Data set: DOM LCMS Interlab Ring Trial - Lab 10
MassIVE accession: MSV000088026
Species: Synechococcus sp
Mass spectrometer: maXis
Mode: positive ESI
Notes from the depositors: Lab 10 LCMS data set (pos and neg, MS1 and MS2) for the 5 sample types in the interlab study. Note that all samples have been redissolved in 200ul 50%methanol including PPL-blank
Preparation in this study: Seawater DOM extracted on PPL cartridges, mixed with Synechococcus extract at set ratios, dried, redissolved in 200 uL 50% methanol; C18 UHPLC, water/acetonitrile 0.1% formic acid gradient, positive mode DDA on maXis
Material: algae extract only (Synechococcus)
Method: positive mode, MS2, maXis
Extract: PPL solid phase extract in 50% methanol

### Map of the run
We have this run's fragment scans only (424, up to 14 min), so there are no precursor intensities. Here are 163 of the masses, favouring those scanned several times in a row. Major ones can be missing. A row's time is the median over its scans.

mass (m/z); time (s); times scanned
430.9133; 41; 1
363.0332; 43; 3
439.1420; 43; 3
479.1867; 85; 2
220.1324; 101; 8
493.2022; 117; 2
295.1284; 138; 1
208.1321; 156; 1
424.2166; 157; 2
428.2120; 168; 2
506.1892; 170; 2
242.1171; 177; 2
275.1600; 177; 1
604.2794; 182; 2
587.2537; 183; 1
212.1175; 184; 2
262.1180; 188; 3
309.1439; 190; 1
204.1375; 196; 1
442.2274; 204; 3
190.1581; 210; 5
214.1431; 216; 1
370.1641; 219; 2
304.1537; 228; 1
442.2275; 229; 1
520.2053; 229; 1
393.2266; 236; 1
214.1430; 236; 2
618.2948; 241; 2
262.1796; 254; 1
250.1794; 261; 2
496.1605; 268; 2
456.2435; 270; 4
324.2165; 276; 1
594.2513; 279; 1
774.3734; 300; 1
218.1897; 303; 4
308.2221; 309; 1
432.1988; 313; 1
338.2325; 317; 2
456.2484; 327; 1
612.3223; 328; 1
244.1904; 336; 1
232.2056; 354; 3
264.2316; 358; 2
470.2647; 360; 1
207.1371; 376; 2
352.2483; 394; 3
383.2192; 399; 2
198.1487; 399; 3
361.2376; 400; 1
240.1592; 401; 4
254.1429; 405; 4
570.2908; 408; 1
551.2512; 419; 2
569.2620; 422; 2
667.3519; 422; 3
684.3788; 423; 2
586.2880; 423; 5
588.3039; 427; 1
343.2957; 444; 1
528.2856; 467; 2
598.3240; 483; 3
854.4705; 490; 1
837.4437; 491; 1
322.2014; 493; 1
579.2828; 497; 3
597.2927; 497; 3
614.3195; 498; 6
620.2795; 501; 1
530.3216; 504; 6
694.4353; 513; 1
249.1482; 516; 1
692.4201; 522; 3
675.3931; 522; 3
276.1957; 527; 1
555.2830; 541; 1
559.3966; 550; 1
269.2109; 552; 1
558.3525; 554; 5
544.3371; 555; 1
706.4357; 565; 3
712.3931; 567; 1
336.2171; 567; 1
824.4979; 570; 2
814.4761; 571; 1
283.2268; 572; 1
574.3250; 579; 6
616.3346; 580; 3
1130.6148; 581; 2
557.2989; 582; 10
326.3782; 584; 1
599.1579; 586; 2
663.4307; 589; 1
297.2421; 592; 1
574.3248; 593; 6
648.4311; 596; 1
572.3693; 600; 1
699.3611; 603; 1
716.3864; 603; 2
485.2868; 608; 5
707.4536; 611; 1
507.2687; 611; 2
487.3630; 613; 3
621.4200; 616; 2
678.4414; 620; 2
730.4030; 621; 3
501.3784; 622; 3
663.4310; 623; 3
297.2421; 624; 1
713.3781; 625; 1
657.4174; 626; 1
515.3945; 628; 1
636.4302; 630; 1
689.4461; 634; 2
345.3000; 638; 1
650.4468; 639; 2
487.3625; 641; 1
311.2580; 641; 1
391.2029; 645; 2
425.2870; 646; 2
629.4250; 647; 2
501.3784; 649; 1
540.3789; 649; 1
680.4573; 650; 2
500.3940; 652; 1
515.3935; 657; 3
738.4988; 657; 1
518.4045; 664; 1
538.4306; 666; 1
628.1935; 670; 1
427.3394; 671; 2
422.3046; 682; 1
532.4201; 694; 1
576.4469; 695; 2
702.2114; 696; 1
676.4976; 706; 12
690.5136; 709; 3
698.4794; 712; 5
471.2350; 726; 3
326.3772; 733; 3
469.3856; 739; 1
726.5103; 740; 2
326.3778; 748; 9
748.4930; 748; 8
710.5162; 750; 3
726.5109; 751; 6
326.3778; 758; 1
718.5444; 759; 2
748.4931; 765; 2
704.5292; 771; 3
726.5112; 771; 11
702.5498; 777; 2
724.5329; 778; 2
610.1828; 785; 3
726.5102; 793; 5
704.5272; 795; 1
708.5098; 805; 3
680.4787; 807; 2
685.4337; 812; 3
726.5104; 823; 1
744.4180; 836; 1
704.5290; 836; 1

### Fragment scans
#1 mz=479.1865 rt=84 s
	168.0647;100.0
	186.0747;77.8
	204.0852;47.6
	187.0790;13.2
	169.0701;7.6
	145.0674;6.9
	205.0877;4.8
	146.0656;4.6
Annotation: Likely (NAG)(NAM)-None, CC(=O)NC1C(OC2C(CO)OC(O)C(NC(C)=O)C2OC(C)C(=O)O)OC(CO)C(O)C1O or a close isomer (C19H32N2O13, [M+H-H2O]+). Likely class: Organooxygen compounds.
Structure candidates, most likely first: (NAG)(NAM)-None, CC(=O)NC1C(OC2C(CO)OC(O)C(NC(C)=O)C2OC(C)C(=O)O)OC(CO)C(O)C1O as [M+H-H2O]+ 0.47; (NAG)(anNAM)-None, CC(=O)NC1C(OC2C3COC(O3)C(NC(C)=O)C2OC(C)C(=O)O)OC(CO)C(O)C1O as [M+H]+ 0.07; CC(=O)NC(C=O)C(OC(=O)C(C)OC1C(O)C(CO)OC(O)C1NC(C)=O)C(O)C(O)CO as [M+H-H2O]+ 0.05; beta-MurNAc-(1->4)-GlcpNAc, CC(=O)NC1C(O)OC(CO)C(OC2OC(CO)C(O)C(OC(C)C(=O)O)C2NC(C)=O)C1O as [M+H-H2O]+ 0.03; something else 0.38
Peak assignments: 204.0852 = C8H14NO5+; 186.0747 = C8H12NO4+; 168.0647 = C8H10NO3+

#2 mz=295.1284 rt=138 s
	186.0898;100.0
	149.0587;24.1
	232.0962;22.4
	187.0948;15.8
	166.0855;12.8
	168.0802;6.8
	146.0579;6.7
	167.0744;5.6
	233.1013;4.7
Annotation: [M+H]+ of C14H18N2O5; a weak lead is Glutamylphenylalanine, NC(CCC(=O)NC(Cc1ccccc1)C(=O)O)C(=O)O or something close to it. Likely class: Carboxylic acids and derivatives.
Structure candidates for C14H18N2O5 [M+H]+, most likely first: Glutamylphenylalanine, NC(CCC(=O)NC(Cc1ccccc1)C(=O)O)C(=O)O 0.48; NC(=O)CCC(NC(Cc1ccccc1)C(=O)O)C(=O)O 0.03; something else 0.49
Peak assignments: 232.0962 = C13H14NO3+ (CH5NO2 lost); 186.0898 = C12H12NO+ (C2H7NO4 lost); 168.0802 = C12H10N+; 166.0855 = C9H12NO2+ (C5H7NO3 lost); 149.0587 = C9H9O2+ (C5H10N2O3 lost)

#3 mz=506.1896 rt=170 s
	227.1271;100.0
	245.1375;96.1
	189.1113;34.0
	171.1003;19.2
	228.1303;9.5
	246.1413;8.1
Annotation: Tentatively the lipid SQMG 9:1;O2 (C18H32O13S, [M+NH4]+).
Peak assignments: 245.1375 = C12H21O5+; 227.1271 = C12H19O4+; 189.1113 = C9H17O4+; 171.1003 = C9H15O3+

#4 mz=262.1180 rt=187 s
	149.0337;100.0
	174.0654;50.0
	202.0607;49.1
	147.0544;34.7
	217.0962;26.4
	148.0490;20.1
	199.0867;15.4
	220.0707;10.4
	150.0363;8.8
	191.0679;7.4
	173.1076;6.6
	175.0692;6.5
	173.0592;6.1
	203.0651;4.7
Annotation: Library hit: Imazapyr; C13H15N3O3; [M+H]+; CC(C)C1(C)N=C(c2ncccc2C(=O)O)NC1=O.
Peak assignments: 220.0707 = C10H10N3O3+ (C3H6 lost); 217.0962 = C12H13N2O2+ (CH3NO lost); 202.0607 = C10H8N3O2+ (C3H8O lost); 199.0867 = C12H11N2O+ (CH5NO2 lost); 174.0654 = C9H8N3O+ (C4H8O2 lost); 173.1076 = C11H13N2+ (C2H3NO3 lost); 173.0592 = C11H9O2+ (C2H7N3O lost); 149.0337 = C7H5N2O2+ (C6H11NO lost); 147.0544 = C8H7N2O+ (C5H9NO2 lost)

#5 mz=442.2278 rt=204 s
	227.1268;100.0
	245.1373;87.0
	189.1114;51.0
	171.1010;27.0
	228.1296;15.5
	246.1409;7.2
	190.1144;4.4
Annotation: Tentatively the lipid MGMG 9:1;O2 (C18H32O11, [M+NH4]+).
Peak assignments: 245.1373 = C12H21O5+ (C6H15NO6 lost); 227.1268 = C12H19O4+; 189.1114 = C9H17O4+; 171.1010 = C9H15O3+

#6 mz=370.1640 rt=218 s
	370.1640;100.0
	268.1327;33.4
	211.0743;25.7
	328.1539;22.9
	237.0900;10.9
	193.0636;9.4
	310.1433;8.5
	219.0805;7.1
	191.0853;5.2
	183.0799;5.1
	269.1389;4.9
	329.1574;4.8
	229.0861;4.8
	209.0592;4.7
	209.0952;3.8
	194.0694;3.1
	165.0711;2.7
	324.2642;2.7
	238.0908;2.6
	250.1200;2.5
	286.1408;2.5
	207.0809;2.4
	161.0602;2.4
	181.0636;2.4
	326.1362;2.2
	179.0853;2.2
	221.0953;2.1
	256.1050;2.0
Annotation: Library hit: Diacetylmorphine (Heroin); C21H23NO5; [M+H]+; CC(=O)Oc1ccc2c3c1OC1C(OC(C)=O)C=CC4C(C2)N(C)CCC341. Class: Alkaloids and derivatives / Morphinans.
Peak assignments: 370.1640 = precursor; 328.1539 = C19H22NO4+ (C2H2O lost); 310.1433 = C19H20NO3+ (C2H4O2 lost); 268.1327 = C17H18NO2+ (C4H6O3 lost); 237.0900 = C16H13O2+ (C5H11NO3 lost); 229.0861 = C14H13O3+ (C7H11NO2 lost); 221.0953 = C16H13O+ (C5H11NO4 lost); 219.0805 = C16H11O+ (C5H13NO4 lost); 211.0743 = C14H11O2+ (C7H13NO3 lost); 209.0952 = C15H13O+ (C6H11NO4 lost); 209.0592 = C14H9O2+ (C7H15NO3 lost); 193.0636 = C14H9O+ (C7H15NO4 lost); 191.0853 = C15H11+ (C6H13NO5 lost); 183.0799 = C13H11O+ (C8H13NO4 lost); 181.0636 = C13H9O+ (C8H15NO4 lost)

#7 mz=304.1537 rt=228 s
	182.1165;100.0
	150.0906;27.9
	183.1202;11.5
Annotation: [M+H]+ of C17H21NO4, probably Cocaine, COC(=O)C1C(OC(=O)c2ccccc2)CC2CCC1N2C. Likely class: Benzene and substituted derivatives.
Structure candidates for C17H21NO4 [M+H]+, most likely first: Cocaine, COC(=O)C1C(OC(=O)c2ccccc2)CC2CCC1N2C 0.80; COC(=O)C1(OC(=O)c2ccccc2)CC2CCC(C1)N2C 0.04; something else 0.16
Peak assignments: 182.1165 = C10H16NO2+ (piece *C1CC2CCC(C1C(=O)OC)N2C); 150.0906 = C9H12NO+ (C8H10O3 lost)

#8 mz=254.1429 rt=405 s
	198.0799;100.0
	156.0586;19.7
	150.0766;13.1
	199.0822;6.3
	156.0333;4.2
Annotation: [M+H]+ of Irgarol (C11H19N5S); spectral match. CSc1nc(NC2CC2)nc(NC(C)(C)C)n1. Compound class: Triazines.
Peak assignments: 198.0799 = C7H12N5S+ (piece *Nc1nc(NC2CC2)nc(SC)n1); 156.0586 = C6H10N3S+ (C5H10N2 lost); 150.0766 = C6H8N5+ (C5H12S lost)

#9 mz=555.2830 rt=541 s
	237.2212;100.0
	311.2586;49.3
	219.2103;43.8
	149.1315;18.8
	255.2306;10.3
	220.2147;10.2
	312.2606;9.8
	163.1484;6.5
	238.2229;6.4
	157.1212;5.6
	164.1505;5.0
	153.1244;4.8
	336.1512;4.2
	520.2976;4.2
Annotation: Tentatively the lipid SQMG 16:1 (C25H46O11S, [M+H]+).
Peak assignments: 311.2586 = C19H35O3+; 255.2306 = C16H31O2+; 237.2212 = C16H29O+; 219.2103 = C16H27+; 163.1484 = C12H19+; 157.1212 = C9H17O2+; 149.1315 = C11H17+

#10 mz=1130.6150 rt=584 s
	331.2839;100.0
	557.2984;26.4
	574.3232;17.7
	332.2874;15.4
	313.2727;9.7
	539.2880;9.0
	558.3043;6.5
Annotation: Tentatively the lipid SQMG 16:0 (C25H48O11S, [2M+NH4]+). This ion alone may not settle the call.
Peak assignments: 331.2839 = C19H39O4+; 313.2727 = C19H37O3+

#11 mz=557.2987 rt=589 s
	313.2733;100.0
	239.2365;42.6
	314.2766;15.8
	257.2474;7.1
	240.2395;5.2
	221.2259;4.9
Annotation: Elutes with scan 10, and the two masses fit one molecule, C25H48O11S, as [2M+NH4]+ there and [M+H]+ here. Tentatively the lipid SQMG 16:0 (C25H48O11S, [M+H]+).
Peak assignments: 313.2733 = C19H37O3+; 257.2474 = C16H33O2+; 239.2365 = C16H31O+; 221.2259 = C16H29+

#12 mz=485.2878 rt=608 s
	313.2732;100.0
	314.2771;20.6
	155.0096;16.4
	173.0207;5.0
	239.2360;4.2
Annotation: Lipid LPG 16:0 (C22H45O9P, [M+H]+), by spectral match. (lysophosphatidylglycerol).
Peak assignments: 313.2732 = C19H37O3+ (C3H9O6P lost); 239.2360 = C16H31O+; 173.0207 = C3H10O6P+; 155.0096 = C3H8O5P+

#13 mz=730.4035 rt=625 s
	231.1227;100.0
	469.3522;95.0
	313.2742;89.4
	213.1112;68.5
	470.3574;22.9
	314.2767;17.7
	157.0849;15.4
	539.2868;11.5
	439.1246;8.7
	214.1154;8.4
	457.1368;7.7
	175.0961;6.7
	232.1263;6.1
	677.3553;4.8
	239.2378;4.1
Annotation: Tentatively the lipid SQDG 24:1;O2 (C33H60O14S, [M+NH4]+).
Peak assignments: 677.3553 = C33H57O12S+ (2 H2O + NH3 lost); 539.2868 = C25H47O10S+ (C8H17NO4 lost); 469.3522 = C27H49O6+; 457.1368 = C17H29O12S+; 313.2742 = C19H37O3+; 231.1227 = C11H19O5+; 213.1112 = C11H17O4+; 175.0961 = C8H15O4+; 157.0849 = C8H13O3+

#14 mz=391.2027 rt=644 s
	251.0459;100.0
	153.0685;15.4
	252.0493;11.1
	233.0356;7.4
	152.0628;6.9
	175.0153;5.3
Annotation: [M+H]+, C22H31O4P, CC(C)CCCCCCCOP(=O)(Oc1ccccc1)Oc1ccccc1, Isodecyl diphenyl phosphate [level 2].
Peak assignments: 251.0459 = C12H12O4P+ (piece *OP(=O)(Oc1ccccc1)Oc1ccccc1); 233.0356 = C12H10O3P+ (piece *P(=O)(Oc1ccccc1)Oc1ccccc1); 175.0153 = C6H8O4P+; 153.0685 = C12H9+

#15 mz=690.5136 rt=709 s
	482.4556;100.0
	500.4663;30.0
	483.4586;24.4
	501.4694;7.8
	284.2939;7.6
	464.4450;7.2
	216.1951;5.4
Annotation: Likely the lipid HexCer 31:1;O4 (C37H71NO10, [M+H]+).
Peak assignments: 500.4663 = C30H62NO4+ (C7H10O6 lost); 482.4556 = C30H60NO3+; 464.4450 = C30H58NO2+; 284.2939 = C18H38NO+; 216.1951 = C12H26NO2+

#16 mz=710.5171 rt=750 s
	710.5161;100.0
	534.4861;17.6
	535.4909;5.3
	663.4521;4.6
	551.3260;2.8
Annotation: [M+Na]+ of C38H73NO9; a weak lead is CCCCCCCCCCCCCCCC(=O)NC(COC1OC(C(=O)O)C(O)C(O)C1O)C(O)CCCCCCCCCCCCC or something close to it. Likely class: Sphingolipids.

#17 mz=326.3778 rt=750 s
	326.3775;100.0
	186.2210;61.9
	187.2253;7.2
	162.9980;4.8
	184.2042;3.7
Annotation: Didecyl-dimethylammonium, CCCCCCCCCC[N+](C)(C)CCCCCCCCCC or a close isomer (C22H48N, [M]+). Likely class: Organonitrogen compounds.
Structure candidates for C22H48N [M]+, most likely first: Didecyl-dimethylammonium, CCCCCCCCCC[N+](C)(C)CCCCCCCCCC 0.48; something else 0.52
Peak assignments: 326.3775 = precursor; 186.2210 = C12H28N+ (C10H20 lost)

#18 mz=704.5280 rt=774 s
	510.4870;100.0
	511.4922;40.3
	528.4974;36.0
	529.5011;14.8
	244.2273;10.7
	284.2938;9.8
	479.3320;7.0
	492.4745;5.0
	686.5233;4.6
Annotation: [M+H]+ of C38H73NO10; a weak lead is Alpha-Galactouronosylceramide II, CCCCCCCCCCCCCCCC(O)C(COC1OC(C(=O)O)C(O)C(O)C1O)NC(=O)C(O)CCCCCCCCCCCC or something close to it. Likely class: Sphingolipids.
Peak assignments: 528.4974 = C32H66NO4+ (C6H8O6 lost); 510.4870 = C32H64NO3+ (C6H10O7 lost); 492.4745 = C32H62NO2+; 284.2938 = C18H38NO+; 244.2273 = C14H30NO2+

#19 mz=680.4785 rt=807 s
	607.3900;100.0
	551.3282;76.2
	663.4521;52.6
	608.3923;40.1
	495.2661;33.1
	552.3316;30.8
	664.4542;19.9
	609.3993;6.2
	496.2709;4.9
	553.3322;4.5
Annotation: [M+NH4]+ of C42H63O4P, probably Tris(2,4-di-tert-butylphenyl)phosphate, CC(C)(C)c1ccc(OP(=O)(Oc2ccc(C(C)(C)C)cc2C(C)(C)C)Oc2ccc(C(C)(C)C)cc2C(C)(C)C)c(C(C)(C)C)c1. Likely class: Organic phosphoric acids and derivatives.
Structure candidates for C42H63O4P [M+NH4]+, most likely first: Tris(2,4-di-tert-butylphenyl)phosphate, CC(C)(C)c1ccc(OP(=O)(Oc2ccc(C(C)(C)C)cc2C(C)(C)C)Oc2ccc(C(C)(C)C)cc2C(C)(C)C)c(C(C)(C)C)c1 0.80; something else 0.20
Peak assignments: 663.4521 = C42H64O4P+ (NH3 lost); 607.3900 = C38H56O4P+ (C4H11N lost); 551.3282 = C34H48O4P+ (C8H19N lost); 495.2661 = C30H40O4P+ (C12H27N lost)

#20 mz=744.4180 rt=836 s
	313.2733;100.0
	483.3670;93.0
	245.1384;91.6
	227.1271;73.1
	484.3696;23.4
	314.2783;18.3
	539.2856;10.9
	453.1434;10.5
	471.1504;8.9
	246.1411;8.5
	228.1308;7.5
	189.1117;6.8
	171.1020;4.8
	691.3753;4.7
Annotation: Tentatively the lipid SQDG 25:1;O2 (C34H62O14S, [M+NH4]+).
Peak assignments: 539.2856 = C25H47O10S+; 483.3670 = C28H51O6+; 471.1504 = C18H31O12S+; 313.2733 = C19H37O3+; 245.1384 = C12H21O5+; 227.1271 = C12H19O4+; 189.1117 = C9H17O4+

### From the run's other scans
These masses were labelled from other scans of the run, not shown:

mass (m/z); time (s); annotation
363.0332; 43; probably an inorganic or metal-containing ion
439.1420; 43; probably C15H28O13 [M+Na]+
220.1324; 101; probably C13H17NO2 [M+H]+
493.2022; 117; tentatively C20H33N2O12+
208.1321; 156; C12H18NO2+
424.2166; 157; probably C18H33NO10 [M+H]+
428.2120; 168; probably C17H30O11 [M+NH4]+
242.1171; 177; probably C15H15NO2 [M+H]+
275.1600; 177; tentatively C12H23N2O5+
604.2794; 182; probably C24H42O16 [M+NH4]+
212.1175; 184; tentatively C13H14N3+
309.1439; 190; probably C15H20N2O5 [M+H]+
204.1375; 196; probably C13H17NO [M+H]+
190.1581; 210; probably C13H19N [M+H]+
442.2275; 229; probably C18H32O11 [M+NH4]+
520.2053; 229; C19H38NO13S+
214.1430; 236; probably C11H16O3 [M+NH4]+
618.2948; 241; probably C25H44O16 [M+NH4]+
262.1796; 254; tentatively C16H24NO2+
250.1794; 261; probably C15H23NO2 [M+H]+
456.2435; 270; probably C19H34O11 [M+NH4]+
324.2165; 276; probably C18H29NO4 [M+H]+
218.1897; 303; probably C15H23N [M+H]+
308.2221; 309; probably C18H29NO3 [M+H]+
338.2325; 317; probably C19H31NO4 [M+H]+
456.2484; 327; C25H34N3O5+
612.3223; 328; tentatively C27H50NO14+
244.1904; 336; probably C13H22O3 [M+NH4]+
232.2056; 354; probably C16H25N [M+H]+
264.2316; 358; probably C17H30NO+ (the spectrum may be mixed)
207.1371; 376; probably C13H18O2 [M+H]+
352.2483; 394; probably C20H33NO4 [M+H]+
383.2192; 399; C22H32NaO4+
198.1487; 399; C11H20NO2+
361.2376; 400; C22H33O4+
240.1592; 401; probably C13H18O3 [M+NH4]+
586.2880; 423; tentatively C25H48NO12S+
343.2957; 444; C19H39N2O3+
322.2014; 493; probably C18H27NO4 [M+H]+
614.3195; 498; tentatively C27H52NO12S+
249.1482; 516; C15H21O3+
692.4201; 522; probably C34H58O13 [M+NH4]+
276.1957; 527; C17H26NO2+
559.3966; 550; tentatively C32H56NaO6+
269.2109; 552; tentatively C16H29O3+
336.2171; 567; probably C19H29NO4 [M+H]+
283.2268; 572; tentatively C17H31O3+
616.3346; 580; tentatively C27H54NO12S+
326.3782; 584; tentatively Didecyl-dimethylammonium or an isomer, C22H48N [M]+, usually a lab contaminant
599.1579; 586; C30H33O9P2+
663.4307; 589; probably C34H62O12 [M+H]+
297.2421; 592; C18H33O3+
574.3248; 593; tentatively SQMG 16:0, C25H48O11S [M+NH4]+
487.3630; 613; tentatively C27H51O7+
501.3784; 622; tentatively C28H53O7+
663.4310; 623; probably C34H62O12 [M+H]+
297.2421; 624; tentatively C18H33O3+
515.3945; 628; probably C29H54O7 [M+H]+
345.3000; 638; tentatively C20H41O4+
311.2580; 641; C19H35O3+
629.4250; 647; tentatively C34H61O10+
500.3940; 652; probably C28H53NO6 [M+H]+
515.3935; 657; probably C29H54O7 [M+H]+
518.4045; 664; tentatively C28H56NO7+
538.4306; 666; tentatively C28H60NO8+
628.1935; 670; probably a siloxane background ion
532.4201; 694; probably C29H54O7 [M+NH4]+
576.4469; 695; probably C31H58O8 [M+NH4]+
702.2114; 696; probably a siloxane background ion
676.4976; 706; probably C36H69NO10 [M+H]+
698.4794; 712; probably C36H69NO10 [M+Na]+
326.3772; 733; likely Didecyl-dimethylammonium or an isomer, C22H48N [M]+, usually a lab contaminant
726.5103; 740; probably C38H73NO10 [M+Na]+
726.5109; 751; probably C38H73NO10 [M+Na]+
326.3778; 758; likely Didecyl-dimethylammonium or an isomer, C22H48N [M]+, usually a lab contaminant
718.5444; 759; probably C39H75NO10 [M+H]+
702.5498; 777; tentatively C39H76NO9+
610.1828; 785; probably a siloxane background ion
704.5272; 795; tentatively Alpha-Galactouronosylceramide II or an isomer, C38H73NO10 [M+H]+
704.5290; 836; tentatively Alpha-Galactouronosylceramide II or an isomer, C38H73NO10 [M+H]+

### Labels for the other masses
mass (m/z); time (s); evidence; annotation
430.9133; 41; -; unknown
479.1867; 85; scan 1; likely (NAG)(NAM)-None or an isomer, C19H32N2O13 [M+H-H2O]+
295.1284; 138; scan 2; tentatively Glutamylphenylalanine or an isomer, C14H18N2O5 [M+H]+
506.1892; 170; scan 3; tentatively SQMG 9:1;O2, C18H32O13S [M+NH4]+
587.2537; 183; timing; probably [M+H]+ of the molecule that gives 604.2794 (C24H42O16)
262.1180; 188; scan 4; putatively Imazapyr, C13H15N3O3 [M+H]+
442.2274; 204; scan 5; tentatively MGMG 9:1;O2, C18H32O11 [M+NH4]+
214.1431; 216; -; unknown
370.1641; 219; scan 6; putatively Diacetylmorphine (Heroin), C21H23NO5 [M+H]+
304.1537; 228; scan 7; likely Cocaine, C17H21NO4 [M+H]+
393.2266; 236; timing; probably [2M+H]+ of the molecule that gives 214.1430 (C11H16O3)
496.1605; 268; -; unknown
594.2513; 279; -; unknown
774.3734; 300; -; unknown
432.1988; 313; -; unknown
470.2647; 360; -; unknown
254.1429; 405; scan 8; putatively Irgarol, C11H19N5S [M+H]+
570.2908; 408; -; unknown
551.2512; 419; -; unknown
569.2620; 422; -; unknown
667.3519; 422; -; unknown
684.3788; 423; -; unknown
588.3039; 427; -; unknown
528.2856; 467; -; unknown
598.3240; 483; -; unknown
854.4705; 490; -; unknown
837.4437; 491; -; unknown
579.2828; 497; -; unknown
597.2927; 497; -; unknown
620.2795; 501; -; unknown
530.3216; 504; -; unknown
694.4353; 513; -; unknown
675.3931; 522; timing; probably [M+H]+ of the molecule that gives 692.4201 (C34H58O13)
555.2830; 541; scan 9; tentatively SQMG 16:1, C25H46O11S [M+H]+
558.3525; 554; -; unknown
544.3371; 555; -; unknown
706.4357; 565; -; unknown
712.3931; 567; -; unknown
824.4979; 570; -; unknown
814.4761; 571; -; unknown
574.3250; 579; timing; probably [M+NH4]+ of the molecule that gives 557.2989 (tentatively SQMG 16:0)
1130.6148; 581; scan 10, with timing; probably [2M+NH4]+ of the molecule that gives 557.2989 (tentatively SQMG 16:0)
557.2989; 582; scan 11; tentatively SQMG 16:0, C25H48O11S [M+H]+
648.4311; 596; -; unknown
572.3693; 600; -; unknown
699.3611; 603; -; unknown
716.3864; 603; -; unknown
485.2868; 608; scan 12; putatively LPG 16:0, C22H45O9P [M+H]+
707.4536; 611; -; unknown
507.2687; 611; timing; probably [M+Na]+ of the molecule that gives 485.2868 (putatively LPG 16:0)
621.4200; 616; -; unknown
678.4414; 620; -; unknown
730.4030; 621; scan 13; tentatively SQDG 24:1;O2, C33H60O14S [M+NH4]+
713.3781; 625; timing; probably [M+H]+ of the molecule that gives 730.4030 (tentatively SQDG 24:1;O2)
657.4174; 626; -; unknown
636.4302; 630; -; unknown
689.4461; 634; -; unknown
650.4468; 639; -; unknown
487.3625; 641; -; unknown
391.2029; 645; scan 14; putatively Isodecyl diphenyl phosphate, C22H31O4P [M+H]+, usually a lab contaminant
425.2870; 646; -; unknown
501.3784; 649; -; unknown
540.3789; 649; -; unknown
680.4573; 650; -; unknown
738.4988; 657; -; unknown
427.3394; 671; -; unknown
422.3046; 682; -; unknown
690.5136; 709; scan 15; likely HexCer 31:1;O4, C37H71NO10 [M+H]+
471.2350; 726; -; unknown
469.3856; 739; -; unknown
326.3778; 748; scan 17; Didecyl-dimethylammonium or an isomer, C22H48N [M]+, usually a lab contaminant
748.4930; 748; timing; probably [M+2Na-H]+ of the molecule that gives 726.5109 (C38H73NO10)
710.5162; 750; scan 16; tentatively CCCCCCCCCCCCCCCC(=O)NC(COC1OC(C(=O)O)C(O)C(O)C1O)C(O)CCCCCCCCCCCCC or an isomer, C38H73NO9 [M+Na]+
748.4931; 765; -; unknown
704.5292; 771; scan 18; tentatively Alpha-Galactouronosylceramide II or an isomer, C38H73NO10 [M+H]+
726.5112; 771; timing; probably [M+Na]+ of the molecule that gives 704.5292 (tentatively Alpha-Galactouronosylceramide II or an isomer)
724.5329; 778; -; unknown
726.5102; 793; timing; probably [M+Na]+ of the molecule that gives 704.5272 (tentatively Alpha-Galactouronosylceramide II or an isomer)
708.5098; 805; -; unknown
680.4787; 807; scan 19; likely Tris(2,4-di-tert-butylphenyl)phosphate, C42H63O4P [M+NH4]+, usually a lab contaminant
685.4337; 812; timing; probably [M+Na]+ of the molecule that gives 680.4787 (likely Tris(2,4-di-tert-butylphenyl)phosphate), usually a lab contaminant
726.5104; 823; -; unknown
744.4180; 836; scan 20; tentatively SQDG 25:1;O2, C34H62O14S [M+NH4]+

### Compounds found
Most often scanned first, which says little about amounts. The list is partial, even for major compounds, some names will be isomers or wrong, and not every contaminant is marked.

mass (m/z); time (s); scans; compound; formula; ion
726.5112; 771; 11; tentatively Alpha-Galactouronosylceramide II or an isomer; C38H73NO10; probably [M+Na]+
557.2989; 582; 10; tentatively SQMG 16:0; C25H48O11S; [M+H]+
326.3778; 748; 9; Didecyl-dimethylammonium or an isomer, usually a lab contaminant; C22H48N; [M]+
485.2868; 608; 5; putatively LPG 16:0; C22H45O9P; [M+H]+
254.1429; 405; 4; putatively Irgarol; C11H19N5S; [M+H]+
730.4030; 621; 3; tentatively SQDG 24:1;O2; C33H60O14S; [M+NH4]+
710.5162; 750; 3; tentatively CCCCCCCCCCCCCCCC(=O)NC(COC1OC(C(=O)O)C(O)C(O)C1O)C(O)CCCCCCCCCCCCC or an isomer; C38H73NO9; [M+Na]+
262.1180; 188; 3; putatively Imazapyr; C13H15N3O3; [M+H]+
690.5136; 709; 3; likely HexCer 31:1;O4; C37H71NO10; [M+H]+
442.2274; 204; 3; tentatively MGMG 9:1;O2; C18H32O11; [M+NH4]+
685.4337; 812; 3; likely Tris(2,4-di-tert-butylphenyl)phosphate, usually a lab contaminant; C42H63O4P; probably [M+Na]+
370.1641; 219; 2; putatively Diacetylmorphine (Heroin); C21H23NO5; [M+H]+
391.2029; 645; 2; putatively Isodecyl diphenyl phosphate, usually a lab contaminant; C22H31O4P; [M+H]+
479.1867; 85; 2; likely (NAG)(NAM)-None or an isomer; C19H32N2O13; [M+H-H2O]+
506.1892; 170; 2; tentatively SQMG 9:1;O2; C18H32O13S; [M+NH4]+
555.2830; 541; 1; tentatively SQMG 16:1; C25H46O11S; [M+H]+
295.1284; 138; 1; tentatively Glutamylphenylalanine or an isomer; C14H18N2O5; [M+H]+
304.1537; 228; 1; likely Cocaine; C17H21NO4; [M+H]+
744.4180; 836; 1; tentatively SQDG 25:1;O2; C34H62O14S; [M+NH4]+